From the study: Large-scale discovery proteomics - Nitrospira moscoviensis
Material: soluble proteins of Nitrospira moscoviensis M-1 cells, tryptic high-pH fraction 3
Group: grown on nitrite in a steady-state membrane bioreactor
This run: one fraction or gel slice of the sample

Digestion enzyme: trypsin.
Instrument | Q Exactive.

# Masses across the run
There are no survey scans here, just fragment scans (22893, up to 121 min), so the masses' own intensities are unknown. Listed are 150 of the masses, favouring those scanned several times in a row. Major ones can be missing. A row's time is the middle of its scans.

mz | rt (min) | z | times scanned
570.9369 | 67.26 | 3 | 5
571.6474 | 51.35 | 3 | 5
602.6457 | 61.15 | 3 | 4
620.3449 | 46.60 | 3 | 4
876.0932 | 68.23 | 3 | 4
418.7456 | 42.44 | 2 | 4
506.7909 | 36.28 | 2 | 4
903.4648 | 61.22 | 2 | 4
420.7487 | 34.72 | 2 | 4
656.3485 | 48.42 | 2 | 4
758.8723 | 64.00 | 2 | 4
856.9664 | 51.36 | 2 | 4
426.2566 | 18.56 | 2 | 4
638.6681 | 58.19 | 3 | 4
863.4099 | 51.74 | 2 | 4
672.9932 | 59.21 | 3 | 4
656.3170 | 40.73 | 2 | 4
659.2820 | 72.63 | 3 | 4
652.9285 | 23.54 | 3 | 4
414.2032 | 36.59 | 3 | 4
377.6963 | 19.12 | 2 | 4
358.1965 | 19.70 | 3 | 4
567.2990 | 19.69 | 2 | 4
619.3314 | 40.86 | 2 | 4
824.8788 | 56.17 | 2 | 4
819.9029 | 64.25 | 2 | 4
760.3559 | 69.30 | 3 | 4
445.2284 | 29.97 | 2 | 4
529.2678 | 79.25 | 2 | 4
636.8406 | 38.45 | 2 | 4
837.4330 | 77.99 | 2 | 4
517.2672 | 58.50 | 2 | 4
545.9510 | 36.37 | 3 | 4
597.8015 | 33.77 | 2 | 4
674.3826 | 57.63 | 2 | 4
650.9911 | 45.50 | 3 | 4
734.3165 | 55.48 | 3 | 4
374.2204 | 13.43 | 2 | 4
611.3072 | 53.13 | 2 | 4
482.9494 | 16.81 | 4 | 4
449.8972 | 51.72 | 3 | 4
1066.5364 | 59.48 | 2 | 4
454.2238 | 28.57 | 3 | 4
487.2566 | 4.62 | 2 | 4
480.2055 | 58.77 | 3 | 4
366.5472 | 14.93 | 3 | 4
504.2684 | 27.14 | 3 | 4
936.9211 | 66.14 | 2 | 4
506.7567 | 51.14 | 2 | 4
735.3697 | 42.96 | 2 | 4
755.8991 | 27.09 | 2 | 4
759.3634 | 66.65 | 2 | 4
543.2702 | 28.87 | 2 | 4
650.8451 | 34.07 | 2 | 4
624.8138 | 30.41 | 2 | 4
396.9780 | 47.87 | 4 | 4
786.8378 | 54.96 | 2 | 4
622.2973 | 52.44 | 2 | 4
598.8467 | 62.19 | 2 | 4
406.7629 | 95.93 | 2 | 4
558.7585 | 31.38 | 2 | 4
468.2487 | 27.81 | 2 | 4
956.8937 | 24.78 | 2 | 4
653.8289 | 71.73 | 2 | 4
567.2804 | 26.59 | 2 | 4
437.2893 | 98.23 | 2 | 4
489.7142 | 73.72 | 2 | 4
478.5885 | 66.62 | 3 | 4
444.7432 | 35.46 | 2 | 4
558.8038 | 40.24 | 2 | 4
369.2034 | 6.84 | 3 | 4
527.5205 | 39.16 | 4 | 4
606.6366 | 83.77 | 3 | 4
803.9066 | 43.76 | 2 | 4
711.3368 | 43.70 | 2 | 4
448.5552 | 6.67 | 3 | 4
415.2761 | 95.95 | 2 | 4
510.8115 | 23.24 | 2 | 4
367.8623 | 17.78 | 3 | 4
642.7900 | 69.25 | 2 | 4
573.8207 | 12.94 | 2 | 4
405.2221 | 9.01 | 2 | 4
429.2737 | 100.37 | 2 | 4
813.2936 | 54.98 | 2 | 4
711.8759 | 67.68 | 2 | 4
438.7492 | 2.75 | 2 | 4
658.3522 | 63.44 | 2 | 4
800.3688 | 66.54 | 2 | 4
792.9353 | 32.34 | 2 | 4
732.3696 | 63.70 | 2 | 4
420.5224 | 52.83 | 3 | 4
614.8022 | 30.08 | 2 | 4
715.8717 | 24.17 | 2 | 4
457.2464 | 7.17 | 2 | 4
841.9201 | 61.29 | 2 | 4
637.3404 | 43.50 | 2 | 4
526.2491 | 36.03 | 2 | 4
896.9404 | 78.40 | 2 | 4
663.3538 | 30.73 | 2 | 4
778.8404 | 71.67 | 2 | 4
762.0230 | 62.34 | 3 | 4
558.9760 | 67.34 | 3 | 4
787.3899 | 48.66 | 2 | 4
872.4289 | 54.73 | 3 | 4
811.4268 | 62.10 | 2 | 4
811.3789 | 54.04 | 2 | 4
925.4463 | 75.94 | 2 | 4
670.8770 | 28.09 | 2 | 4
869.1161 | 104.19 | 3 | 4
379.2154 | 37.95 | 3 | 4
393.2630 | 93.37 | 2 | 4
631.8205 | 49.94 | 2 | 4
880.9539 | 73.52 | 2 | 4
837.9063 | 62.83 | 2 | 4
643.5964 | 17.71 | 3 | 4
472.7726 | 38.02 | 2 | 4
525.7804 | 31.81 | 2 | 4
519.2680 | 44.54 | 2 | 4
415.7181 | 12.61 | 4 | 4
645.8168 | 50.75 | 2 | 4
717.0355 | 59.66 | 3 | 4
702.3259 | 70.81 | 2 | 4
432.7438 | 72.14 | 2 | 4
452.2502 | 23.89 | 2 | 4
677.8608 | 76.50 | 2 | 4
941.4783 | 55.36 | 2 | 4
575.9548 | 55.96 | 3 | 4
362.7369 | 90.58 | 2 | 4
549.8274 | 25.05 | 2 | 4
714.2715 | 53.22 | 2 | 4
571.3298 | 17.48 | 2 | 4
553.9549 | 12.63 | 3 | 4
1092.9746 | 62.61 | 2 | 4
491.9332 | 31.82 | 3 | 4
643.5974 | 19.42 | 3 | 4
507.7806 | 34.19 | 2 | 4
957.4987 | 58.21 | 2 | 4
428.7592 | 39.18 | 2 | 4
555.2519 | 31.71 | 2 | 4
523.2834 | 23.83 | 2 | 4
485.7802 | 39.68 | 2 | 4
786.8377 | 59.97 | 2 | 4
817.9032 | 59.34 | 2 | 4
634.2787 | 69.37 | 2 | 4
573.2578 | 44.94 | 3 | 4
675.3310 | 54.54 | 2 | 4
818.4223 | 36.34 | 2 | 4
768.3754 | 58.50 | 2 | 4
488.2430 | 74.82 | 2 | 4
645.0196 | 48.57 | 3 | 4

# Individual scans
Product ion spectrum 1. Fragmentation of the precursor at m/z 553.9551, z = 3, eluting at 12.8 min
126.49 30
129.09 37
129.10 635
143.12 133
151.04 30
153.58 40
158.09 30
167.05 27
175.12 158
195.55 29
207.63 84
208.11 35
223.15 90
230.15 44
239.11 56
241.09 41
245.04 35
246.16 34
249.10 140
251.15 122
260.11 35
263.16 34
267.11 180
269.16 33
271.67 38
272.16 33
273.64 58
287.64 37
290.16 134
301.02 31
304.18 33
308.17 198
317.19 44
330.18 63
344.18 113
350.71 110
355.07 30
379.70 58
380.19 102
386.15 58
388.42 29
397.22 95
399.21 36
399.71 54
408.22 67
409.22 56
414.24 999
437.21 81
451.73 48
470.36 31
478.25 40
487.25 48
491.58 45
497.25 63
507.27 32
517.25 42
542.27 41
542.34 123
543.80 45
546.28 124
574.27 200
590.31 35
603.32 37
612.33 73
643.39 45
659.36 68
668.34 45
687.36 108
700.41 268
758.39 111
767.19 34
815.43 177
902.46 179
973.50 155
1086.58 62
Explained peaks: 175.12 [y1 +R], 246.16 [y2 +A], 317.19 [y3 +A], 414.24 [y4 +P], 207.63 [y4²⁺], 542.34 [y5 +K], 271.67 [y5²⁺], 643.39 [y6 +T], 700.41 [y7 +G], 350.71 [y7²⁺], 815.43 [y8 +N[+0.9840]], 408.22 [y8²⁺], 902.46 [y9 +S], 451.73 [y9²⁺], 973.50 [y10 +A], 487.25 [y10²⁺], 1086.58 [y11 +L], 543.80 [y11²⁺], 612.33 [y12²⁺ +H], 497.25 [y14³⁺ +HE], 308.17 [b3 +GLH], 437.21 [b4 +E], 574.27 [b5 +H], 287.64 [b5²⁺], 687.36 [b6 +L], 344.18 [b6²⁺], 758.39 [b7 +A], 379.70 [b7²⁺], 158.09 [y1-NH3], 397.22 [y4-NH3], 263.16 [y5-NH3²⁺], 399.21 [y8-H2O²⁺], 399.71 [y8-NH3²⁺], 478.25 [y10-H2O²⁺], 603.32 [y12-H2O²⁺], 668.34 [y13-NH3²⁺], 290.16 [b3-H2O], 143.12 [a2], 409.22 [a4], 546.28 [a5], 659.36 [a6], 223.15 [int. LH-CO], 230.15 [int. TK], 239.11 [int. HE-CO], 249.10 [int. HE-H2O], 251.15 [int. LH], 267.11 [int. HE], 272.16 [int. LAS], 380.19 [int. LHE], 517.25 [int. LHEH]
Likeliest peptide: GLHEHLASN[+0.9840]GTKPAAR
Estimated confidence: firm, 99%

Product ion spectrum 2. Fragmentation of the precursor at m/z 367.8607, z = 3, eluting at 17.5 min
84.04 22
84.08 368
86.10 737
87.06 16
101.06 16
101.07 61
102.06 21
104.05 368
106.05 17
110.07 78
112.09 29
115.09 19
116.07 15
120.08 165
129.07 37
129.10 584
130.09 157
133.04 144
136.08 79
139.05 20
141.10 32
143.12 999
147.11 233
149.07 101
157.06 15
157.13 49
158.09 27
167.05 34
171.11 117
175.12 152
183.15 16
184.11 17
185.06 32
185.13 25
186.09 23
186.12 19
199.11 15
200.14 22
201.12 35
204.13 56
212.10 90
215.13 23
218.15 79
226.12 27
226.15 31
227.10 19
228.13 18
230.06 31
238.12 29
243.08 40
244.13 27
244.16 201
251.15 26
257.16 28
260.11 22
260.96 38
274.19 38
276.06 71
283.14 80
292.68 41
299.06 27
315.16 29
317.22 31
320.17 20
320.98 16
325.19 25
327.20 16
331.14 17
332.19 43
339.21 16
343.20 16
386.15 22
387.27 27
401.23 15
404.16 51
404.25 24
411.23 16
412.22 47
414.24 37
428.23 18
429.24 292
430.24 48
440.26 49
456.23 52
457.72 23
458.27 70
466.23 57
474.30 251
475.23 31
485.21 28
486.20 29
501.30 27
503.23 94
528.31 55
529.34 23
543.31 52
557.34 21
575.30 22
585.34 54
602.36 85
Explained peaks: 147.11 [y1 +K], 218.15 [y2 +A], 332.19 [y3 +N], 429.24 [y4 +P], 215.13 [y4²⁺], 528.31 [y5 +V], 466.23 [y8²⁺ +C[+57.0215]DK], 171.11 [b2 +GI], 331.14 [b3 +C[+57.0215]], 129.10 [y1-H2O], 130.09 [y1-NH3], 200.14 [y2-H2O], 201.12 [y2-NH3], 315.16 [y3-NH3], 411.23 [y4-H2O], 412.22 [y4-NH3], 457.72 [y8-NH3²⁺], 143.12 [a2], 283.14 [int. PNA], 343.20 [int. DKV], 404.16 [int. C[+57.0215]DK], 503.23 [int. C[+57.0215]DKV], 84.08 [K-NH3 immonium], 86.10 [L/I immonium], 87.06 [N immonium], 133.04 [C(cam) immonium]
Likeliest peptide: GIC[+57.0215]DKVPNAK
Estimated confidence: firm, 99%

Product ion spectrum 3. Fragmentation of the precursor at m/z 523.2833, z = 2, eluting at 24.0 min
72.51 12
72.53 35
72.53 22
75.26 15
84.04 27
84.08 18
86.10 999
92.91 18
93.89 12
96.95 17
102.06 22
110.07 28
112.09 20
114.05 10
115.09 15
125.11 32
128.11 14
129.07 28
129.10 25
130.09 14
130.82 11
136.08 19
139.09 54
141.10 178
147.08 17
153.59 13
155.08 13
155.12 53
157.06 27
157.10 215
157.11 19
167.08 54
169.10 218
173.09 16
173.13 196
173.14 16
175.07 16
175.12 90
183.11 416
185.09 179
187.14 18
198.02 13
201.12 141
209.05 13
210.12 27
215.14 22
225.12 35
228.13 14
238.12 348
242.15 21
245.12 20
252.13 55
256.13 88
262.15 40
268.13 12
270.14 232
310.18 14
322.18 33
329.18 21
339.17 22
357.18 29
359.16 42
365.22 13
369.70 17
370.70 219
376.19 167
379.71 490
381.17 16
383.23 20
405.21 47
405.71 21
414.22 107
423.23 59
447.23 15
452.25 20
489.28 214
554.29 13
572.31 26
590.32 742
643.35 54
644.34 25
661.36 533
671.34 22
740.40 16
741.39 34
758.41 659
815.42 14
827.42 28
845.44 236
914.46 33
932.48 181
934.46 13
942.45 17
Explained peaks: 175.12 [y1 +R], 262.15 [y2 +S], 376.19 [y3 +N], 489.28 [y4 +L], 590.32 [y5 +T], 661.36 [y6 +A], 758.41 [y7 +P], 379.71 [y7²⁺], 845.44 [y8 +S], 423.23 [y8²⁺], 932.48 [y9 +S], 201.12 [b2 +LS], 157.11 [y1-H2O], 245.12 [y2-NH3], 359.16 [y3-NH3], 572.31 [y5-H2O], 643.35 [y6-H2O], 644.34 [y6-NH3], 322.18 [y6-H2O²⁺], 740.40 [y7-H2O], 741.39 [y7-NH3], 370.70 [y7-H2O²⁺], 414.22 [y8-H2O²⁺], 183.11 [b2-H2O], 270.14 [b3-H2O], 173.13 [a2], 141.10 [int. PA-CO], 147.08 [int. SS-CO], 155.08 [int. AT-H2O], 157.06 [int. SS-H2O], 157.10 [int. SP-CO], 167.08 [int. SP-H2O], 169.10 [int. PA], 173.09 [int. AT], 175.07 [int. SS], 185.09 [int. SP], 187.14 [int. TL-CO], 215.14 [int. TL], 228.13 [int. LN], 238.12 [int. SPA-H2O], 256.13 [int. SPA], 329.18 [int. TLN], 357.18 [int. SPAT], 383.23 [int. PATL], 86.10 [L/I immonium], 112.09 [R-NH3 immonium]
Likeliest peptide: LSSPATLNSR
Estimated confidence: firm, 99%

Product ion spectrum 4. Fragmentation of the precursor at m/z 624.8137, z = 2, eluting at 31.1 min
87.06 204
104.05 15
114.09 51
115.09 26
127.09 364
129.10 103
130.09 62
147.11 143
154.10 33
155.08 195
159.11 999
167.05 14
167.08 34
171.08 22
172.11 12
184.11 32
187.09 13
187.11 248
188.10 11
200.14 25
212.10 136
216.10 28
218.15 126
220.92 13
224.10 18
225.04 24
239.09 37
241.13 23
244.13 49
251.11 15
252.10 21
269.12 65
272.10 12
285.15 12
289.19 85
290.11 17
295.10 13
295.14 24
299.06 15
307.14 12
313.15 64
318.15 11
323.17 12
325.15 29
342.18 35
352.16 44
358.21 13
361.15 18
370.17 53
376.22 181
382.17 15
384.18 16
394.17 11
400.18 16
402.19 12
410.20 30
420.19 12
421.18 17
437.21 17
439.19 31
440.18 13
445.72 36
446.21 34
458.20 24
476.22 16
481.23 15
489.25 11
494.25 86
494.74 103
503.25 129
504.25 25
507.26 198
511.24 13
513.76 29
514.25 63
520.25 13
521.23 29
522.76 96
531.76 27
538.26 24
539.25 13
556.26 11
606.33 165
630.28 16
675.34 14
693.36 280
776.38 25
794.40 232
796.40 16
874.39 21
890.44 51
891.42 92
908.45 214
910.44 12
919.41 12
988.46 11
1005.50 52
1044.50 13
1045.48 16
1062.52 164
Explained peaks: 147.11 [y1 +K], 218.15 [y2 +A], 289.19 [y3 +A], 376.22 [y4 +S], 507.26 [y5 +M], 606.33 [y6 +V], 693.36 [y7 +S], 794.40 [y8 +T], 908.45 [y9 +N], 1005.50 [y10 +P], 503.25 [y10²⁺], 1062.52 [y11 +G], 531.76 [y11²⁺], 187.11 [b2 +SV], 244.13 [b3 +G], 129.10 [y1-H2O], 130.09 [y1-NH3], 200.14 [y2-H2O], 358.21 [y4-H2O], 489.25 [y5-H2O], 675.34 [y7-H2O], 890.44 [y9-H2O], 891.42 [y9-NH3], 445.72 [y9-H2O²⁺], 446.21 [y9-NH3²⁺], 494.25 [y10-H2O²⁺], 494.74 [y10-NH3²⁺], 1044.50 [y11-H2O], 522.76 [y11-H2O²⁺], 323.17 [b4-H2O], 437.21 [b5-H2O], 538.26 [b6-H2O], 539.25 [b6-NH3], 159.11 [a2], 127.09 [int. GP-CO], 155.08 [int. GP], 184.11 [int. PN-CO], 188.10 [int. NT-CO], 212.10 [int. PN], 216.10 [int. NT], 269.12 [int. GPN], 272.10 [int. MSA-H2O], 290.11 [int. MSA], 295.14 [int. PNT-H2O], 313.15 [int. PNT], 318.15 [int. SVM], 361.15 [int. MSAA], 370.17 [int. GPNT], 400.18 [int. PNTS], 402.19 [int. NTSV], 87.06 [N immonium], 104.05 [M immonium]
Likeliest peptide: SVGPNTSVMSAAK
Estimated confidence: firm, 99%

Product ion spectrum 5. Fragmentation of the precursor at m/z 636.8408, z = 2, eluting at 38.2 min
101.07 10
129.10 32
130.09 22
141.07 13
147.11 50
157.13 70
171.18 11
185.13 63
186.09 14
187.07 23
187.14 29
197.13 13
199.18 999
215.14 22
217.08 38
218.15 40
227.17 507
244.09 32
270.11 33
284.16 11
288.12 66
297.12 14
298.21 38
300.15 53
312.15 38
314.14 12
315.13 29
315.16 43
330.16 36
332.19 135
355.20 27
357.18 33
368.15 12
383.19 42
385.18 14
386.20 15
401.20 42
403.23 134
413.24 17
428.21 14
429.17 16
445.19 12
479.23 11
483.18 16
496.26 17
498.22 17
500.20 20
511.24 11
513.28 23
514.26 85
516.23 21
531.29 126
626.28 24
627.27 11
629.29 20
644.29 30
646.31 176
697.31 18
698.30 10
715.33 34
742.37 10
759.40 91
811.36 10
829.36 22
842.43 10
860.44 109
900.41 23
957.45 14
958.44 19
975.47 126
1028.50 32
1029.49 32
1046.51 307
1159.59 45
Explained peaks: 147.11 [y1 +K], 218.15 [y2 +A], 332.19 [y3 +N], 403.23 [y4 +A], 531.29 [y5 +Q], 646.31 [y6 +D], 759.40 [y7 +L], 860.44 [y8 +T], 975.47 [y9 +D], 1046.51 [y10 +A], 1159.59 [y11 +L], 227.17 [b2 +IL], 298.21 [b3 +A], 413.24 [b4 +D], 129.10 [y1-H2O], 130.09 [y1-NH3], 315.16 [y3-NH3], 386.20 [y4-NH3], 514.26 [y5-NH3], 629.29 [y6-NH3], 742.37 [y7-NH3], 842.43 [y8-H2O], 957.45 [y9-H2O], 958.44 [y9-NH3], 479.23 [y9-H2O²⁺], 1028.50 [y10-H2O], 199.18 [a2], 157.13 [int. LA-CO], 185.13 [int. LA], 186.09 [int. AN], 187.07 [int. AD], 187.14 [int. TL-CO], 197.13 [int. TL-H2O], 215.14 [int. TL], 217.08 [int. DT], 244.09 [int. DQ], 270.11 [int. ADT-H2O], 288.12 [int. ADT], 300.15 [int. LAD], 312.15 [int. DTL-H2O], 314.14 [int. QAN], 315.13 [int. DQA], 330.16 [int. DTL], 357.18 [int. LDQ], 385.18 [int. QANA], 401.20 [int. LADT], 428.21 [int. LDQA], 429.17 [int. DQAN], 445.19 [int. DTLD], 101.07 [Q immonium]
Likeliest peptide: ILADTLDQANAK
Estimated confidence: firm, 99%

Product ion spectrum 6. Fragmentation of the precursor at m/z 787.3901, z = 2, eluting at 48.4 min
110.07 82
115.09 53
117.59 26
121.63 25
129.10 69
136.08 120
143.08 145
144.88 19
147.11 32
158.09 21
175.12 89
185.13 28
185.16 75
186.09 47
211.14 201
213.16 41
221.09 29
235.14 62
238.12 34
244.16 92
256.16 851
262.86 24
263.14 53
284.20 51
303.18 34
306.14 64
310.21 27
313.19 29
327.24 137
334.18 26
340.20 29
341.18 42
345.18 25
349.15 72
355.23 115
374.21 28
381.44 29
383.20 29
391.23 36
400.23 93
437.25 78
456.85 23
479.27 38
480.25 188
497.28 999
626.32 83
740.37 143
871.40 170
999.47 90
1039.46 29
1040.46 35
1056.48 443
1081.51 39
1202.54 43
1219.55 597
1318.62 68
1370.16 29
Explained peaks: 175.12 [y1 +R], 303.18 [y3 +GA], 400.23 [y4 +P], 497.28 [y5 +P], 626.32 [y6 +E], 740.37 [y7 +N], 871.40 [y8 +M], 999.47 [y9 +Q], 1056.48 [y10 +G], 1219.55 [y11 +Y], 1318.62 [y12 +V], 143.08 [b2 +AA], 256.16 [b3 +L], 355.23 [b4 +V], 158.09 [y1-NH3], 383.20 [y4-NH3], 480.25 [y5-NH3], 1039.46 [y10-NH3], 115.09 [a2], 327.24 [a4], 185.13 [int. AL], 185.16 [int. LV-CO], 186.09 [int. GQ], 213.16 [int. LV], 221.09 [int. YG], 235.14 [int. VY-CO], 263.14 [int. VY], 284.20 [int. ALV], 349.15 [int. YGQ], 136.08 [Y immonium], 1040.46 [y10-NH3 13C]
Likeliest peptide: AALVYGQMNEPPGAR
Estimated confidence: firm, 99%

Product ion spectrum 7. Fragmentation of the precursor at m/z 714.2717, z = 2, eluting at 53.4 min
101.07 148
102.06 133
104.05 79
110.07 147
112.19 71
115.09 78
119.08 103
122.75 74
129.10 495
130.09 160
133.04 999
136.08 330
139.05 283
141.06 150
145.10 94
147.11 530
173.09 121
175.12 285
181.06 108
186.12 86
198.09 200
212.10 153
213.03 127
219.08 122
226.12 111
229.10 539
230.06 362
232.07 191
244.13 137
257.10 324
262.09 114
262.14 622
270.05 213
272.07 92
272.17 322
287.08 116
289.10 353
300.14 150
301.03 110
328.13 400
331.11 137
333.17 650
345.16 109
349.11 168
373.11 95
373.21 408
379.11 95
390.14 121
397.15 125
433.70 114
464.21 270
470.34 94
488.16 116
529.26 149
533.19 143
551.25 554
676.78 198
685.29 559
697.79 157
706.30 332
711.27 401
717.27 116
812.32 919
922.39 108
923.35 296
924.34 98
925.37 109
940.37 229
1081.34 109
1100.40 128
Explained peaks: 147.11 [y1 +K], 262.14 [y2 +D], 333.17 [y3 +A], 464.21 [y4 +M], 551.25 [y5 +S], 711.27 [y6 +C[+57.0215]], 812.32 [y7 +T], 940.37 [y8 +Q], 1100.40 [y9 +C[+57.0215]], 257.10 [b2 +C[+39.9949]L], 328.13 [b3 +A], 488.16 [b4 +C[+57.0215]], 717.27 [b6 +QT], 129.10 [y1-H2O], 130.09 [y1-NH3], 244.13 [y2-H2O], 923.35 [y8-NH3], 229.10 [a2], 300.14 [a3], 219.08 [int. SM], 232.07 [int. AC[+57.0215]], 262.09 [int. TC[+57.0215]], 289.10 [int. C[+57.0215]Q], 331.11 [int. TC[+57.0215]S-H2O], 345.16 [int. LAC[+57.0215]], 349.11 [int. TC[+57.0215]S], 379.11 [int. C[+57.0215]SM], 390.14 [int. C[+57.0215]QT], 101.07 [Q immonium], 104.05 [M immonium], 133.04 [C(cam) immonium]
Likeliest peptide: C[+39.9949]LAC[+57.0215]QTC[+57.0215]SMADK
Estimated confidence: fair, 75%
Next best: other [speculative, 25%]

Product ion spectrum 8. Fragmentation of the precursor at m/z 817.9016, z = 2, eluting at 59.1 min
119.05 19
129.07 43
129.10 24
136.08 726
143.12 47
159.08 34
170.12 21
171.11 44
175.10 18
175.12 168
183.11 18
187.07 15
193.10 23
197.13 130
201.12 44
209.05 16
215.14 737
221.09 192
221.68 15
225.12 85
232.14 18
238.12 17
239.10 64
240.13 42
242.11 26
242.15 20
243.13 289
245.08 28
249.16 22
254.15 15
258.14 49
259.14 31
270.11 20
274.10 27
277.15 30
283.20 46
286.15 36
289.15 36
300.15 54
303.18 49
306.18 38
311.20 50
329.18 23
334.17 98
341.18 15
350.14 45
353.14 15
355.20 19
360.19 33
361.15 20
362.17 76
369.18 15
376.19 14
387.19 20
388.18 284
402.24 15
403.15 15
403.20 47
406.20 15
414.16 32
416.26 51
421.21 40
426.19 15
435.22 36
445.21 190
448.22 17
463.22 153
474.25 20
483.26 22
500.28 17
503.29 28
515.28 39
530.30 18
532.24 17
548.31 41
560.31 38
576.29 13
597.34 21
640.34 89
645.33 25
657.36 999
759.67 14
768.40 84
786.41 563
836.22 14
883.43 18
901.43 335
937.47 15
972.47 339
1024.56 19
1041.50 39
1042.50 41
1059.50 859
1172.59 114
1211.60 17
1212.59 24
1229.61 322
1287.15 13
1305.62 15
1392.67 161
Explained peaks: 175.12 [y1 +R], 303.18 [y2 +Q], 416.26 [y3 +L], 503.29 [y4 +S], 560.31 [y5 +G], 657.36 [y6 +P], 786.41 [y7 +E], 901.43 [y8 +D], 972.47 [y9 +A], 1059.50 [y10 +S], 1172.59 [y11 +L], 1229.61 [y12 +G], 1392.67 [y13 +Y], 243.13 [b2 +EI], 406.20 [b3 +Y], 463.22 [b4 +G], 286.15 [y2-NH3], 640.34 [y6-NH3], 768.40 [y7-H2O], 883.43 [y8-H2O], 1041.50 [y10-H2O], 1211.60 [y12-H2O], 1212.59 [y12-NH3], 225.12 [b2-H2O], 388.18 [b3-H2O], 445.21 [b4-H2O], 215.14 [a2], 435.22 [a4], 143.12 [int. GL-CO], 159.08 [int. SA], 171.11 [int. GL], 183.11 [int. LS-H2O], 187.07 [int. AD], 193.10 [int. YG-CO], 201.12 [int. LS], 221.09 [int. YG], 240.13 [int. GLS-H2O], 242.11 [int. PGS], 242.15 [int. LQ], 245.08 [int. DE], 249.16 [int. IY-CO], 258.14 [int. GLS], 274.10 [int. SAD], 277.15 [int. IY], 334.17 [int. IYG], 355.20 [int. PGSL], 387.19 [int. LSAD], 421.21 [int. YGLS], 483.26 [int. PGSLQ], 136.08 [Y immonium], 1042.50 [y10-H2O 13C]
Likeliest peptide: EIYGLSADEPGSLQR
Estimated confidence: firm, 99%

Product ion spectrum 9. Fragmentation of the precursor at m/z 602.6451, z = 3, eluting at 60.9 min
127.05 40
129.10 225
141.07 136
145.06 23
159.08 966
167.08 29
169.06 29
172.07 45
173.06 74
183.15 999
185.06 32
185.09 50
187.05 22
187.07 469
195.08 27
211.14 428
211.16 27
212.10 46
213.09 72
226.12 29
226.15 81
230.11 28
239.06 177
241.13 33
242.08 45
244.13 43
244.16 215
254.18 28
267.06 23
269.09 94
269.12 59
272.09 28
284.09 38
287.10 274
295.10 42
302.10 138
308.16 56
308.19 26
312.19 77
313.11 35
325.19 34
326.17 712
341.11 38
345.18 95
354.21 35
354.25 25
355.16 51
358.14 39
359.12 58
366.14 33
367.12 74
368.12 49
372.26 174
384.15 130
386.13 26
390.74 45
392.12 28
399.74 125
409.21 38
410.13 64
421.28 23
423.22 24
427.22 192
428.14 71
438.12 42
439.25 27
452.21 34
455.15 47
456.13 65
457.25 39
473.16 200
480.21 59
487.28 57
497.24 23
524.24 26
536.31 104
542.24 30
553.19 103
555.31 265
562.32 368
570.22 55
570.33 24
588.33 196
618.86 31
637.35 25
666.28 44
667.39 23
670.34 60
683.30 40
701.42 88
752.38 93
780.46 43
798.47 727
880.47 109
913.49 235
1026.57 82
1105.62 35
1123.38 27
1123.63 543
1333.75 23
Explained peaks: 244.16 [y2 +PK], 372.26 [y3 +K], 487.28 [y4 +D], 588.33 [y5 +T], 701.42 [y6 +L], 798.47 [y7 +P], 399.74 [y7²⁺], 913.49 [y8 +D], 457.25 [y8²⁺], 1026.57 [y9 +I], 1123.63 [y10 +P], 562.32 [y10²⁺], 618.86 [y11²⁺ +L], 667.39 [y12²⁺ +P], 187.07 [b2 +DA], 302.10 [b3 +D], 359.12 [b4 +G], 473.16 [b5 +N], 570.22 [b6 +P], 683.30 [b7 +L], 129.10 [y1-H2O], 226.15 [y2-H2O], 354.25 [y3-H2O], 570.33 [y5-H2O], 780.46 [y7-H2O], 390.74 [y7-H2O²⁺], 1105.62 [y10-H2O], 169.06 [b2-H2O], 284.09 [b3-H2O], 341.11 [b4-H2O], 455.15 [b5-H2O], 456.13 [b5-NH3], 553.19 [b6-NH3], 666.28 [b7-NH3], 159.08 [a2], 145.06 [int. DG-CO], 172.07 [int. GN], 173.06 [int. DG], 183.15 [int. PL-CO], 185.09 [int. DP-CO], 211.14 [int. PL], 212.10 [int. NP], 213.09 [int. DP], 244.13 [int. DK], 287.10 [int. DGN], 308.19 [int. PLP], 312.19 [int. PLT], 325.19 [int. NPL], 326.17 [int. PID], 345.18 [int. TDK], 358.14 [int. ADGN], 384.15 [int. DGNP], 421.28 [int. PLPI], 423.22 [int. PIDP], 427.22 [int. DPLT], 439.25 [int. LPID], 536.31 [int. PLPID], 555.31 [int. PLTDK], 637.35 [int. PIDPLT]
Likeliest peptide: DADGNPLPIDPLTDKPK
Estimated confidence: firm, 99%

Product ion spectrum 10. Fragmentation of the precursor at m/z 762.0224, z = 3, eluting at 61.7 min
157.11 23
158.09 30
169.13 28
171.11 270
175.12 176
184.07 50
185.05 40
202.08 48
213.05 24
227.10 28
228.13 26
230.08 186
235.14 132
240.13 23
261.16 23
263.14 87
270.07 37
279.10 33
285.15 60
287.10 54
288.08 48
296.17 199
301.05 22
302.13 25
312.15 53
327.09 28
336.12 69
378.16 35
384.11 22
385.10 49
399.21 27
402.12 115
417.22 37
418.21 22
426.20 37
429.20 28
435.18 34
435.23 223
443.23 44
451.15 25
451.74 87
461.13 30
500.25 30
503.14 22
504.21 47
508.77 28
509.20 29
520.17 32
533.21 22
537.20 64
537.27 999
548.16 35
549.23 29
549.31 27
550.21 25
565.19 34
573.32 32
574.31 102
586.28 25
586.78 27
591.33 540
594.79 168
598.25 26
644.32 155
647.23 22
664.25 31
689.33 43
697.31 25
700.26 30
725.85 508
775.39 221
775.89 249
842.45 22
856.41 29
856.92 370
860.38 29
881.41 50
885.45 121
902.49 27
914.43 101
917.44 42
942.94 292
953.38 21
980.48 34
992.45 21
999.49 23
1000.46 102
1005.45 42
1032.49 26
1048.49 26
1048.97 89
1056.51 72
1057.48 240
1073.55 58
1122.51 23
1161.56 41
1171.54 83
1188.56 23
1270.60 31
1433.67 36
Explained peaks: 175.12 [y1 +R], 435.23 [y3 +PY], 591.33 [y4 +R], 296.17 [y4²⁺], 902.49 [y7 +PVD], 451.74 [y7²⁺], 508.77 [y8²⁺ +N], 1073.55 [y9 +G], 537.27 [y9²⁺], 1188.56 [y10 +D], 594.79 [y10²⁺], 644.32 [y11²⁺ +V], 725.85 [y12²⁺ +Y], 775.39 [y13²⁺ +V], 856.92 [y14²⁺ +Y], 914.43 [y15²⁺ +D], 942.94 [y16²⁺ +G], 1000.46 [y17²⁺ +D], 1057.48 [y18²⁺ +N], 171.11 [b2 +GI], 285.15 [b3 +N], 157.11 [y1-H2O], 158.09 [y1-NH3], 417.22 [y3-H2O], 418.21 [y3-NH3], 573.32 [y4-H2O], 574.31 [y4-NH3], 689.33 [y5-NH3], 885.45 [y7-NH3], 443.23 [y7-NH3²⁺], 999.49 [y8-NH3], 500.25 [y8-NH3²⁺], 1056.51 [y9-NH3], 1171.54 [y10-NH3], 586.28 [y10-NH3²⁺], 1270.60 [y11-NH3], 1433.67 [y12-NH3], 1048.97 [y18-NH3²⁺], 202.08 [int. ND-CO], 228.13 [int. IN], 230.08 [int. ND], 235.14 [int. YV-CO], 263.14 [int. YV], 279.10 [int. DY], 287.10 [int. NDG], 288.08 [int. DGD], 312.15 [int. PVD], 336.12 [int. GDY], 378.16 [int. DYV], 402.12 [int. NDGD], 426.20 [int. YVY], 435.18 [int. GDYV], 586.78 [y10-NH3²⁺ 13C], 775.89 [y13²⁺ 13C]
Likeliest peptide: GINDGDYVYVDGNPVDRPYR
Estimated confidence: firm, 99%

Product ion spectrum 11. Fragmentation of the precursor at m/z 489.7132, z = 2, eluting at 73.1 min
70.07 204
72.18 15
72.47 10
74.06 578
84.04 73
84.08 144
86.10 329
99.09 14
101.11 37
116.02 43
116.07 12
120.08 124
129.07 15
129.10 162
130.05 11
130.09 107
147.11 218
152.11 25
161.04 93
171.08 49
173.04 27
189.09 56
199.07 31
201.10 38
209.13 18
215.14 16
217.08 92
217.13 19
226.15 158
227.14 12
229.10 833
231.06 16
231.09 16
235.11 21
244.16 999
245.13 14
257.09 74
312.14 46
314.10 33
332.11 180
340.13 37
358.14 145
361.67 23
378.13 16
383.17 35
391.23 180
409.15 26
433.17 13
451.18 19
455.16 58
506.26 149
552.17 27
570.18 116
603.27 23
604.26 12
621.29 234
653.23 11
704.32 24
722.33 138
Explained peaks: 147.11 [y1 +K], 244.16 [y2 +P], 391.23 [y3 +F], 506.26 [y4 +D], 621.29 [y5 +D], 722.33 [y6 +T], 361.67 [y6²⁺], 257.09 [b2 +C[+39.9949]L], 358.14 [b3 +T], 129.10 [y1-H2O], 130.09 [y1-NH3], 226.15 [y2-H2O], 227.14 [y2-NH3], 603.27 [y5-H2O], 604.26 [y5-NH3], 704.32 [y6-H2O], 340.13 [b3-H2O], 455.16 [b4-H2O], 570.18 [b5-H2O], 116.02 [a1], 229.10 [a2], 189.09 [int. TD-CO], 199.07 [int. TD-H2O], 215.14 [int. LT], 217.08 [int. TD], 217.13 [int. FP-CO], 231.06 [int. DD], 245.13 [int. FP], 314.10 [int. TDD-H2O], 332.11 [int. TDD], 378.13 [int. DDF], 70.07 [P immonium], 74.06 [T immonium], 84.08 [K-NH3 immonium], 86.10 [L/I immonium], 101.11 [K immonium], 120.08 [F immonium]
Likeliest peptide: C[+39.9949]LTDDFPK
Estimated confidence: fair, 75%
Next best: other [speculative, 25%]

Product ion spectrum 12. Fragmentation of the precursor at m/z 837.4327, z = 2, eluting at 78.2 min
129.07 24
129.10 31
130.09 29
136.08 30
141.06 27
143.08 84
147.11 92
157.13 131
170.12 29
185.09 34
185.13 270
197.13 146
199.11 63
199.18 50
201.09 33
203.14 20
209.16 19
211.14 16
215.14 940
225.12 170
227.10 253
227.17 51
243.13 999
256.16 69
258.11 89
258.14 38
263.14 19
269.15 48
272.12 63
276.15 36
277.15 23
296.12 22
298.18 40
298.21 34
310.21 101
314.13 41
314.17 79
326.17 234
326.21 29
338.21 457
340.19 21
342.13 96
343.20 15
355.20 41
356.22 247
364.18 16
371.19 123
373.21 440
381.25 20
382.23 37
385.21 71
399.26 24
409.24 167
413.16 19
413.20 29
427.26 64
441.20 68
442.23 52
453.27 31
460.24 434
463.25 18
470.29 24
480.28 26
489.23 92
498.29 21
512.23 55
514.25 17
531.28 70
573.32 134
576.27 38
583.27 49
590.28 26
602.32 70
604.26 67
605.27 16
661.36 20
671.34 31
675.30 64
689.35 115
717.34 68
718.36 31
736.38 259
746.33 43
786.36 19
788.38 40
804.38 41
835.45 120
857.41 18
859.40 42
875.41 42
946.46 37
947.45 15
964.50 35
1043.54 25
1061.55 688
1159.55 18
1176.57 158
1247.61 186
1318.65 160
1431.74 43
Explained peaks: 147.11 [y1 +K], 276.15 [y2 +E], 373.21 [y3 +P], 460.24 [y4 +S], 573.32 [y5 +L], 736.38 [y6 +Y], 835.45 [y7 +V], 964.50 [y8 +E], 1061.55 [y9 +P], 531.28 [y9²⁺], 1176.57 [y10 +D], 1247.61 [y11 +A], 1318.65 [y12 +A], 1431.74 [y13 +L], 243.13 [b2 +EL], 356.22 [b3 +L], 427.26 [b4 +A], 498.29 [b5 +A], 129.10 [y1-H2O], 130.09 [y1-NH3], 258.14 [y2-H2O], 355.20 [y3-H2O], 1043.54 [y9-H2O], 1159.55 [y10-NH3], 225.12 [b2-H2O], 338.21 [b3-H2O], 409.24 [b4-H2O], 480.28 [b5-H2O], 215.14 [a2], 399.26 [a4], 470.29 [a5], 143.08 [int. AA], 157.13 [int. LA-CO], 185.09 [int. SP], 185.13 [int. LA], 199.11 [int. PE-CO], 199.18 [int. LL-CO], 227.10 [int. PE], 227.17 [int. LL], 256.16 [int. LAA], 258.11 [int. AAD], 263.14 [int. VY], 277.15 [int. YL], 296.12 [int. SPE-H2O], 298.18 [int. LSP], 298.21 [int. LLA], 314.13 [int. SPE], 326.17 [int. PEV], 342.13 [int. DPE], 364.18 [int. YLS], 371.19 [int. LAAD], 441.20 [int. DPEV], 463.25 [int. VYLS], 489.23 [int. PEVY], 602.32 [int. PEVYL], 689.35 [int. PEVYLS], 136.08 [Y immonium]
Likeliest peptide: ELLAADPEVYLSPEK
Estimated confidence: firm, 99%

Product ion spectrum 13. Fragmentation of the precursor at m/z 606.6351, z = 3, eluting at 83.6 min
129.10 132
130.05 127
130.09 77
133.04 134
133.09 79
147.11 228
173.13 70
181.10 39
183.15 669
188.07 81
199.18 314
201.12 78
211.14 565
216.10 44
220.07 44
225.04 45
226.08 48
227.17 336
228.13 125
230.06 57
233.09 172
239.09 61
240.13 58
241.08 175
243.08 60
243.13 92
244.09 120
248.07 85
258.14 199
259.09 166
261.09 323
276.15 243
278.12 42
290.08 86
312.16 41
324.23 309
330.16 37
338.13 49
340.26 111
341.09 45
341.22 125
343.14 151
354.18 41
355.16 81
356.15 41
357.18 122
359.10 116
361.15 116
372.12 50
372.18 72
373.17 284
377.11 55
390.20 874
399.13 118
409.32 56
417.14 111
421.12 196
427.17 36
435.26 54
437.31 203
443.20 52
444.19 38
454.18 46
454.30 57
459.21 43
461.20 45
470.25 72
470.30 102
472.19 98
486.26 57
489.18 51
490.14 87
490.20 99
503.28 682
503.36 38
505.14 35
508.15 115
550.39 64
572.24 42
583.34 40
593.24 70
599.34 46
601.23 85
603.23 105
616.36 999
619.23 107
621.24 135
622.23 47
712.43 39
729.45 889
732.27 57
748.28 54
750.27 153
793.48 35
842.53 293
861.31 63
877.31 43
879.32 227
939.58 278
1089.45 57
Explained peaks: 147.11 [y1 +K], 276.15 [y2 +E], 390.20 [y3 +N], 503.28 [y4 +I], 616.36 [y5 +L], 729.45 [y6 +I], 842.53 [y7 +L], 939.58 [y8 +P], 599.34 [y10²⁺ +EE], 261.09 [b2 +ME], 421.12 [b3 +C[+57.0215]], 508.15 [b4 +S], 621.24 [b5 +L], 750.27 [b6 +E], 879.32 [b7 +E], 1089.45 [b9 +PL], 129.10 [y1-H2O], 130.09 [y1-NH3], 258.14 [y2-H2O], 373.17 [y3-NH3], 486.26 [y4-NH3], 243.08 [b2-H2O], 490.14 [b4-H2O], 603.23 [b5-H2O], 732.27 [b6-H2O], 861.31 [b7-H2O], 233.09 [a2], 593.24 [a5], 173.13 [int. SL-CO], 183.15 [int. PL-CO], 199.18 [int. LI-CO], 201.12 [int. SL], 211.14 [int. PL], 216.10 [int. NE-CO], 220.07 [int. C[+57.0215]S-CO], 226.08 [int. NE-H2O], 227.17 [int. LI], 228.13 [int. IN], 230.06 [int. C[+57.0215]S-H2O], 241.08 [int. EE-H2O], 243.13 [int. LE], 244.09 [int. NE], 248.07 [int. C[+57.0215]S], 259.09 [int. EE], 290.08 [int. EC[+57.0215]], 312.16 [int. SLE-H2O], 324.23 [int. PLI], 330.16 [int. SLE], 340.26 [int. LIL], 341.22 [int. LIN], 343.14 [int. C[+57.0215]SL-H2O], 357.18 [int. INE], 359.10 [int. EC[+57.0215]S-H2O], 361.15 [int. C[+57.0215]SL], 377.11 [int. EC[+57.0215]S], 437.31 [int. PLIL], 454.30 [int. ILIN], 459.21 [int. SLEE], 490.20 [int. EC[+57.0215]SL], 550.39 [int. PLILI], 133.04 [C(cam) immonium]
Likeliest peptide: MEC[+57.0215]SLEEPLILINEK
Estimated confidence: firm, 99%

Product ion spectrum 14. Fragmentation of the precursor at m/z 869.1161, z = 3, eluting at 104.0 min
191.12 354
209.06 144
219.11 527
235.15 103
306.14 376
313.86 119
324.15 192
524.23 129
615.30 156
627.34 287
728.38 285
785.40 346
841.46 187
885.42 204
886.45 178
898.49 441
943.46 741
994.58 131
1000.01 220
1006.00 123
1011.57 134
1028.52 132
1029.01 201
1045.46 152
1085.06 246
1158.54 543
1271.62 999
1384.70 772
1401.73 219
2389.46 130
Explained peaks: 324.15 [y3 +FAS], 627.34 [b5], 885.42 [b7 +EE], 1045.46 [b8 +C[+57.0215]], 1158.54 [b9 +L], 1271.62 [b10 +I], 1384.70 [b11 +L], 943.46 [b15²⁺], 1000.01 [b16²⁺ +I], 1085.06 [b18²⁺ +LG], 306.14 [y3-H2O], 191.12 [int. FA-CO], 219.11 [int. FA]
Likeliest peptide: LRIEDEEC[+57.0215]LILKEEDILGIFAS
Estimated confidence: good, 90%

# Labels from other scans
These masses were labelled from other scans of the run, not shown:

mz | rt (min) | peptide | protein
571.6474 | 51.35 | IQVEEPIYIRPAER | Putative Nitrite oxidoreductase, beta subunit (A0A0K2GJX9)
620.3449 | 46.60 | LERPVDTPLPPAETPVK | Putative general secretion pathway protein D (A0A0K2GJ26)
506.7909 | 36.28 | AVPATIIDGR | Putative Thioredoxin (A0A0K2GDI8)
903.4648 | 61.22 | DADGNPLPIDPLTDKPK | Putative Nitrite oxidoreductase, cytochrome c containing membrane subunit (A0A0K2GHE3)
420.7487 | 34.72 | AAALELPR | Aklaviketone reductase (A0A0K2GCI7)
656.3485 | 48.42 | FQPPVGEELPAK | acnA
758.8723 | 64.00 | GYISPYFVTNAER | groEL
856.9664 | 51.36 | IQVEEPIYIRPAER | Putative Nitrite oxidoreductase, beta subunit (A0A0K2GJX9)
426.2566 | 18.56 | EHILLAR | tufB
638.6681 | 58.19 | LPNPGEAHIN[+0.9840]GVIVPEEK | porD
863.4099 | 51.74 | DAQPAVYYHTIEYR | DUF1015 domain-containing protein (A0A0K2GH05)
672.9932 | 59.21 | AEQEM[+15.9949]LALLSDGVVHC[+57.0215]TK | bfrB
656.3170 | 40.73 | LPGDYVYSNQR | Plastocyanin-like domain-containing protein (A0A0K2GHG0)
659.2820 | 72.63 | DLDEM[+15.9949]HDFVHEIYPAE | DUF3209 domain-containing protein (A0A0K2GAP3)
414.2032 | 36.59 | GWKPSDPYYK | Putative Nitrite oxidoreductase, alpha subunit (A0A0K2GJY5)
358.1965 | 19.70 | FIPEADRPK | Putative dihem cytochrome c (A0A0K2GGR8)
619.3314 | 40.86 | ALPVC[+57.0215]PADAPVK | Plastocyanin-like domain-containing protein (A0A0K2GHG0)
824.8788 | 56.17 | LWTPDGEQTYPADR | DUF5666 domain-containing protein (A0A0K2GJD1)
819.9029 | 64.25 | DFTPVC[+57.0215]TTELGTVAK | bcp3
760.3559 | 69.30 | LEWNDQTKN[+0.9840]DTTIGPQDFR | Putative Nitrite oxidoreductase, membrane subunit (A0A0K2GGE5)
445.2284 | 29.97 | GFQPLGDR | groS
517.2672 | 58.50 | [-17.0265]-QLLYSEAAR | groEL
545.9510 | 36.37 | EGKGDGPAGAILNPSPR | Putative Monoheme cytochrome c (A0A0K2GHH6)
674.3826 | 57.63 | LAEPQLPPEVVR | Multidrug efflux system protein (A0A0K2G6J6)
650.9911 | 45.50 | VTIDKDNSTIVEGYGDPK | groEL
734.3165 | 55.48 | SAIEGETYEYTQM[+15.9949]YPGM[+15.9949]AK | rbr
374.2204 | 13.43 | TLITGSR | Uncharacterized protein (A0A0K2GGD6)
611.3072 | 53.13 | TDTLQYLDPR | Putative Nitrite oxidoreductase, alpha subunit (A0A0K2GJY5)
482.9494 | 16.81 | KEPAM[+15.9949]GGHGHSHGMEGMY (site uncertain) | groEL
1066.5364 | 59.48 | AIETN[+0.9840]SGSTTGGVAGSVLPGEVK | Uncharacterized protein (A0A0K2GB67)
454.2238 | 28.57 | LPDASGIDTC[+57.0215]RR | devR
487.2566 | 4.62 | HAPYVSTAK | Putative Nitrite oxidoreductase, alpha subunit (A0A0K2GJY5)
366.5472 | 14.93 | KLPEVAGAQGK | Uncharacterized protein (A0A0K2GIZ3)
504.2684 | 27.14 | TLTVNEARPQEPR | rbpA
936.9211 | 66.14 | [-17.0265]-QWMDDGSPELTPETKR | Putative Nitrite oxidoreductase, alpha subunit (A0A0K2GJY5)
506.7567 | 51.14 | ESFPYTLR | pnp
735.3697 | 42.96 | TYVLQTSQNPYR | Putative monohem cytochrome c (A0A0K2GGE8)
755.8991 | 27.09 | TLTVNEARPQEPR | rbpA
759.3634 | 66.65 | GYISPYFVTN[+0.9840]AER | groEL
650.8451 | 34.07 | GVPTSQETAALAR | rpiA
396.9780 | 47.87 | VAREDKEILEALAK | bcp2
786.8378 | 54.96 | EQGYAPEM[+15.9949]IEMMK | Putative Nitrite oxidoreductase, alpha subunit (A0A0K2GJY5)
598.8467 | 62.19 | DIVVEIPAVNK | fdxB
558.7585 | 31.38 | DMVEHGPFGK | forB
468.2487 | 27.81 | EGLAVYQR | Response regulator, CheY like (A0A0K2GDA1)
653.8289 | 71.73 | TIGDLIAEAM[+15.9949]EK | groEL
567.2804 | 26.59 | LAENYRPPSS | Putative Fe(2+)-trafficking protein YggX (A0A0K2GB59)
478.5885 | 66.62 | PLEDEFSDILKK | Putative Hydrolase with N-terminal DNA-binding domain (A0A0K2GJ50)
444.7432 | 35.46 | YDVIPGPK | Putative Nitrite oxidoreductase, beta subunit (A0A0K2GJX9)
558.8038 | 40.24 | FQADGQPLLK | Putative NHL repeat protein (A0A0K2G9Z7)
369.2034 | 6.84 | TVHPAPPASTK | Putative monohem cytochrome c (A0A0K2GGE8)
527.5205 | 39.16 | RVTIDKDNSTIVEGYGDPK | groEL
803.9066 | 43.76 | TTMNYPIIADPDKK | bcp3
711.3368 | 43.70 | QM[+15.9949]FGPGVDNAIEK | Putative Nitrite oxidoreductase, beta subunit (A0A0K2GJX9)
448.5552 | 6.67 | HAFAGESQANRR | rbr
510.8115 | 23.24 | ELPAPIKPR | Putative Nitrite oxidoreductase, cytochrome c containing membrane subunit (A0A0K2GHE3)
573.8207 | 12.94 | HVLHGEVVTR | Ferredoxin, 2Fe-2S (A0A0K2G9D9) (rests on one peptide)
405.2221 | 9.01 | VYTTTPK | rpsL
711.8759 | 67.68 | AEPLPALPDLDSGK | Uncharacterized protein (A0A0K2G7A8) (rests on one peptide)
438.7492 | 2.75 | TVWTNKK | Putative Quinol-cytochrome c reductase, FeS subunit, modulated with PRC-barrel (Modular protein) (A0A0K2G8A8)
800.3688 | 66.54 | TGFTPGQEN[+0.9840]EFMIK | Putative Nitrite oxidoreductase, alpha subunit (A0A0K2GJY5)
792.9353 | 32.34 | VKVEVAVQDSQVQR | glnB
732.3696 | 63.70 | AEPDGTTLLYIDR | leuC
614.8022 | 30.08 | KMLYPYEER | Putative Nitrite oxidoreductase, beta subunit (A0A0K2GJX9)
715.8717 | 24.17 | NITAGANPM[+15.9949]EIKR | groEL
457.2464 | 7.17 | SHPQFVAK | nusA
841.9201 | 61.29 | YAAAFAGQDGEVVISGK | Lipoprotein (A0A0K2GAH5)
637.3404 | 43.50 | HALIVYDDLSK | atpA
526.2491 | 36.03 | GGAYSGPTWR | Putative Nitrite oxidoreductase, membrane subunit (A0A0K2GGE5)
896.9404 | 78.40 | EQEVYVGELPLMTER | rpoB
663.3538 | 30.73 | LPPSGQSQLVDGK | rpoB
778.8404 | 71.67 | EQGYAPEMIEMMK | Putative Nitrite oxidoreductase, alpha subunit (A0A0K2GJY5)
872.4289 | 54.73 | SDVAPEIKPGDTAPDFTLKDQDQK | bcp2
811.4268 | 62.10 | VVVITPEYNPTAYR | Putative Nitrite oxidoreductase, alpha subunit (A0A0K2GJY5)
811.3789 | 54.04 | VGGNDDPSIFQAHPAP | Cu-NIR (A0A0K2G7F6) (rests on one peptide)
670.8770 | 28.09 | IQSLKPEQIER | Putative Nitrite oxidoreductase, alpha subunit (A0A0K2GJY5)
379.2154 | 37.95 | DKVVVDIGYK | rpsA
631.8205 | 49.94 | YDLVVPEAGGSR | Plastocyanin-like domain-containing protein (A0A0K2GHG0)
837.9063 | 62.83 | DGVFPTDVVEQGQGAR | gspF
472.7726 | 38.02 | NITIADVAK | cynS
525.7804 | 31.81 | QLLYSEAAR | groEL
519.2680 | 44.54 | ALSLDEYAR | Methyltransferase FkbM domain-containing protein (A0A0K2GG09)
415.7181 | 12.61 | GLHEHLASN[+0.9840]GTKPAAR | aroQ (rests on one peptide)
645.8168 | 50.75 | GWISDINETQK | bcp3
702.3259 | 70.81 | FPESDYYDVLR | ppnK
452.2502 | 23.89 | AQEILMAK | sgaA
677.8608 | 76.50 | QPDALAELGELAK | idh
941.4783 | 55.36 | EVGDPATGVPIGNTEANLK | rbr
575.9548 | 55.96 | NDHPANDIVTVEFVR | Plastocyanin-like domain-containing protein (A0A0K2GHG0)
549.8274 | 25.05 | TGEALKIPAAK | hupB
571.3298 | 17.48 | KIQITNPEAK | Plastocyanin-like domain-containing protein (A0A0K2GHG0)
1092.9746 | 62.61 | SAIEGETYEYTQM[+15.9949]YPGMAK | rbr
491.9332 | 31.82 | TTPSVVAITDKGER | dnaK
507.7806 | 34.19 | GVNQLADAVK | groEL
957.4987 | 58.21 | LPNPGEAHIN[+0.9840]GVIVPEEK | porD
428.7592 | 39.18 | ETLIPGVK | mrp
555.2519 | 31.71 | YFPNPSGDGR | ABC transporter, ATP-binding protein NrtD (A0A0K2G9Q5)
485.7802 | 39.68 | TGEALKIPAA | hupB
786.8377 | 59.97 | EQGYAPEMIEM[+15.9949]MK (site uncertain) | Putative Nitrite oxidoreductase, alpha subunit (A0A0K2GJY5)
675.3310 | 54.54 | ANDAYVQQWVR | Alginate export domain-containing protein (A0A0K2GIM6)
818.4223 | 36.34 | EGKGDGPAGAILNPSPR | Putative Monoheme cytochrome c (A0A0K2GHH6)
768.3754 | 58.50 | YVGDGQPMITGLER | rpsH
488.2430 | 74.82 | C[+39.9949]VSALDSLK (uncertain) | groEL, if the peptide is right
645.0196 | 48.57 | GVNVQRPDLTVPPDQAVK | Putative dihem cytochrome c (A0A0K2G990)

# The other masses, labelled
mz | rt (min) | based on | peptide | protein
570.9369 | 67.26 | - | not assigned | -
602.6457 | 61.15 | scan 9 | DADGNPLPIDPLTDKPK | Putative Nitrite oxidoreductase, cytochrome c containing membrane subunit (A0A0K2GHE3)
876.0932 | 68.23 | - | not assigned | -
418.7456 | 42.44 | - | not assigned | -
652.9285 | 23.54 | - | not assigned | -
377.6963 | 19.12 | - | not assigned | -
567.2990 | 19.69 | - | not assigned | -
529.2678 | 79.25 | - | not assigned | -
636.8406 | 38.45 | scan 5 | ILADTLDQANAK | idh
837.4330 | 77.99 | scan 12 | ELLAADPEVYLSPEK | acnA
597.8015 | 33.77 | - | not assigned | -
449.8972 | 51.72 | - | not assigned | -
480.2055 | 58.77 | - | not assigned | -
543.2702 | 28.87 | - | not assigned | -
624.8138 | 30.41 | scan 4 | SVGPNTSVMSAAK | CBS domain-containing protein (A0A0K2GB32)
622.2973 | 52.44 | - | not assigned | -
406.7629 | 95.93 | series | likely a PEG-type polymer or detergent, in a series with steps of C2H4O | -
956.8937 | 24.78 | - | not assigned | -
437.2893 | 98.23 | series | likely a PEG-type polymer or detergent, in a series with steps of C2H4O | -
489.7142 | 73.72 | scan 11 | C[+39.9949]LTDDFPK (uncertain) | bcp2, if the peptide is right
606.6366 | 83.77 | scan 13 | MEC[+57.0215]SLEEPLILINEK | groEL
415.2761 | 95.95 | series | likely a PEG-type polymer or detergent, in a series with steps of C2H4O | -
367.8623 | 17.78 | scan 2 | GIC[+57.0215]DKVPNAK | leuA
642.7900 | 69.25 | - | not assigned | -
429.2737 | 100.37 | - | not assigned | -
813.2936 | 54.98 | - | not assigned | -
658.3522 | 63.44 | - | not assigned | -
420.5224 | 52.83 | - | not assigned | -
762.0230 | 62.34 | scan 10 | GINDGDYVYVDGNPVDRPYR | Putative Nitrite oxidoreductase, alpha subunit (A0A0K2GJY5)
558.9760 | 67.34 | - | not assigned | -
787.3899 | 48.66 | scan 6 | AALVYGQMNEPPGAR | atpD
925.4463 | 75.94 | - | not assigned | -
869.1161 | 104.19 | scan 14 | LRIEDEEC[+57.0215]LILKEEDILGIFAS | groS
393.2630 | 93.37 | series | likely a PEG-type polymer or detergent, in a series with steps of C2H4O | -
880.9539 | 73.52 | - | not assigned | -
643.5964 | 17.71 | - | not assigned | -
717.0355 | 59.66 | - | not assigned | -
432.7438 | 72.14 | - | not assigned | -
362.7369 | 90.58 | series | likely a PEG-type polymer or detergent, in a series with steps of C2H4O | -
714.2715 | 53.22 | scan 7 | C[+39.9949]LAC[+57.0215]QTC[+57.0215]SMADK (uncertain) | Putative Nitrite oxidoreductase, beta subunit (A0A0K2GJX9), if the peptide is right
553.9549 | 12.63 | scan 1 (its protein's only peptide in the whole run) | GLHEHLASN[+0.9840]GTKPAAR | aroQ (rests on one peptide)
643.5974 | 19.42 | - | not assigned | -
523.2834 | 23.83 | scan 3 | LSSPATLNSR | Trypsin (P00761) of Sus scrofa, a contaminant
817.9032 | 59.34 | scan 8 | EIYGLSADEPGSLQR | histidine kinase (A0A0K2G6N9)
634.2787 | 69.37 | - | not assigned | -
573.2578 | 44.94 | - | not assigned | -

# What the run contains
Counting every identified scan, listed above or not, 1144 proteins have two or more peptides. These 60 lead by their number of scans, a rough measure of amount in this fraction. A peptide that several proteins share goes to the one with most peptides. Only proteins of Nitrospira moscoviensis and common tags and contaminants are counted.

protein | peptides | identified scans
Putative Nitrite oxidoreductase, alpha subunit (NITMOv2_4538, A0A0K2GJY5) | 65 | 327
Chaperonin GroEL (groEL, A0A0K2G9S5) | 57 | 293
Putative Nitrite oxidoreductase, beta subunit (NITMOv2_4533, A0A0K2GJX9) | 26 | 167
Plastocyanin-like domain-containing protein (NITMOv2_3660, A0A0K2GHG0) | 38 | 125
DNA-directed RNA polymerase subunit beta (rpoB, A0A0K2GAJ6) | 48 | 116
Isocitrate dehydrogenase [NADP] (idh, A0A0K2G8E9) | 31 | 107
Co-chaperonin GroES (groS, A0A0K2GAU8) | 12 | 104
DNA-directed RNA polymerase subunit beta' (rpoC, A0A0K2G9J9) | 36 | 78
Putative Nitrite oxidoreductase, cytochrome c containing membrane subunit (NITMOv2_3640, A0A0K2GHE3) | 16 | 78
Peroxiredoxin (bcp2, A0A0K2GIB3) | 15 | 72
Peroxiredoxin (bcp3, A0A0K2GCR5) | 17 | 70
Glutamine synthetase (glnA, A0A0K2G9R8) | 18 | 67
Uncharacterized protein (NITMOv2_1768, A0A0K2GB67) | 13 | 52
ATP synthase subunit beta (atpD, A0A0K2G7Z8) | 11 | 52
Elongation factor Tu (tufB, A0A0K2G9S8) | 17 | 51
Small ribosomal subunit protein bS1 (rpsA, A0A0K2G782) | 17 | 45
Rubrerythrin (rbr, A0A0K2GJA4) | 4 | 44
Aconitate hydratase A (acnA, A0A0K2G845) | 15 | 43
Alginate export domain-containing protein (NITMOv2_4425, A0A0K2GIM6) | 11 | 42
Putative monohem cytochrome c (NITMOv2_3641, A0A0K2GGE8) | 5 | 42
Elongation factor G (fusA, A0A0K2G9I2) | 19 | 39
Chaperone protein DnaK (dnaK, A0A0K2GDF1) | 16 | 35
Cyanate hydratase (cynS, A0A0K2GAS4) | 6 | 34
Pyruvate, phosphate dikinase (ppdK, A0A0K2GF53) | 17 | 33
Transcription termination/antitermination protein NusA (nusA, A0A0K2GIS2) | 16 | 31
Putative Ferredoxin-NADP(+) reductase (NITMOv2_2087, A0A0K2GCC5) | 13 | 30
ATP synthase subunit alpha (atpA, A0A0K2G725) | 12 | 30
OmpA-like domain-containing protein (NITMOv2_2507, A0A0K2GD97) | 11 | 30
Negative regulator of genetic competence ClpC/MecB (clpC, A0A0K2GD33) | 18 | 29
Protein translocase subunit SecA (secA, A0A0K2G7Q5) | 15 | 29
DUF3209 domain-containing protein (NITMOv2_1591, A0A0K2GAP3) | 8 | 29
Proteasome subunit beta (prcB, A0A0K2GG69) | 11 | 28
2-oxoacid:ferredoxin oxidoreductase, beta subunit (forB, A0A0K2G8D4) | 10 | 28
Putative dihem cytochrome c (NITMOv2_3642, A0A0K2GGR8) | 9 | 28
Cysteine desulfurase IscS (iscS, A0A0K2GIC1) | 15 | 27
Putative Nitrite oxidoreductase, membrane subunit (NITMOv2_3624, A0A0K2GGE5) | 9 | 27
Chaperone protein ClpB (clpB, A0A0K2GCG7) | 17 | 26
Transcription termination factor Rho (rho, A0A0K2G8R5) | 11 | 26
Transcriptional regulatory protein DevR (DosR) (devR, A0A0K2G7Q0) | 10 | 26
HU, DNA-binding transcriptional regulator, beta subunit (hupB, A0A0K2G735) | 7 | 25
histidine kinase (NITMOv2_0173, A0A0K2G6N9) | 11 | 24
Putative NHL repeat protein (NITMOv2_1342, A0A0K2G9Z7) | 9 | 24
Bifunctional protein FolD (folD, A0A0K2G8C4) | 9 | 24
Bacterioferritin (bfrB, A0A0K2G8K8) | 5 | 24
DNA gyrase subunit B (gyrB, A0A0K2G792) | 12 | 23
Viral histone-like protein (hupB, A0A0K2GIF8) | 9 | 23
Arsenate reductase (arsC, A0A0K2GC24) | 7 | 23
Glutamate synthase [NADPH] large chain (gltB, A0A0K2GHL8) | 18 | 22
Rhamnogalacturonan lyase domain-containing protein (NITMOv2_3655, A0A0K2GHF5) | 11 | 22
Tryptophan--tRNA ligase (trpS, A0A0K2GHJ2) | 10 | 22
Putative NiFe hydrogenase small subunit (hupS, A0A088NA13) | 10 | 22
Large ribosomal subunit protein uL3 (rplC, A0A0K2G9U3) | 10 | 22
Putative Universal stress protein UspA (NITMOv2_3819, A0A0K2GH77) | 9 | 22
Putative oxidoreductase (NITMOv2_0018, A0A0K2G7A5) | 8 | 22
Nitrogen regulatory protein PII (glnB, A0A0K2G9Q0) | 6 | 22
Uncharacterized protein (NITMOv2_4476, A0A0K2GIT2) | 4 | 22
Rubrerythrin (rbr, A0A0K2GF07) | 2 | 22
Protein TolB (tolB, A0A0K2GGW8) | 10 | 21
HEAT repeat domain-containing protein (NITMOv2_4495, A0A0K2GJ17) | 10 | 21
RND efflux system, membrane fusion protein (NITMOv2_0024, A0A0K2G6A9) | 9 | 21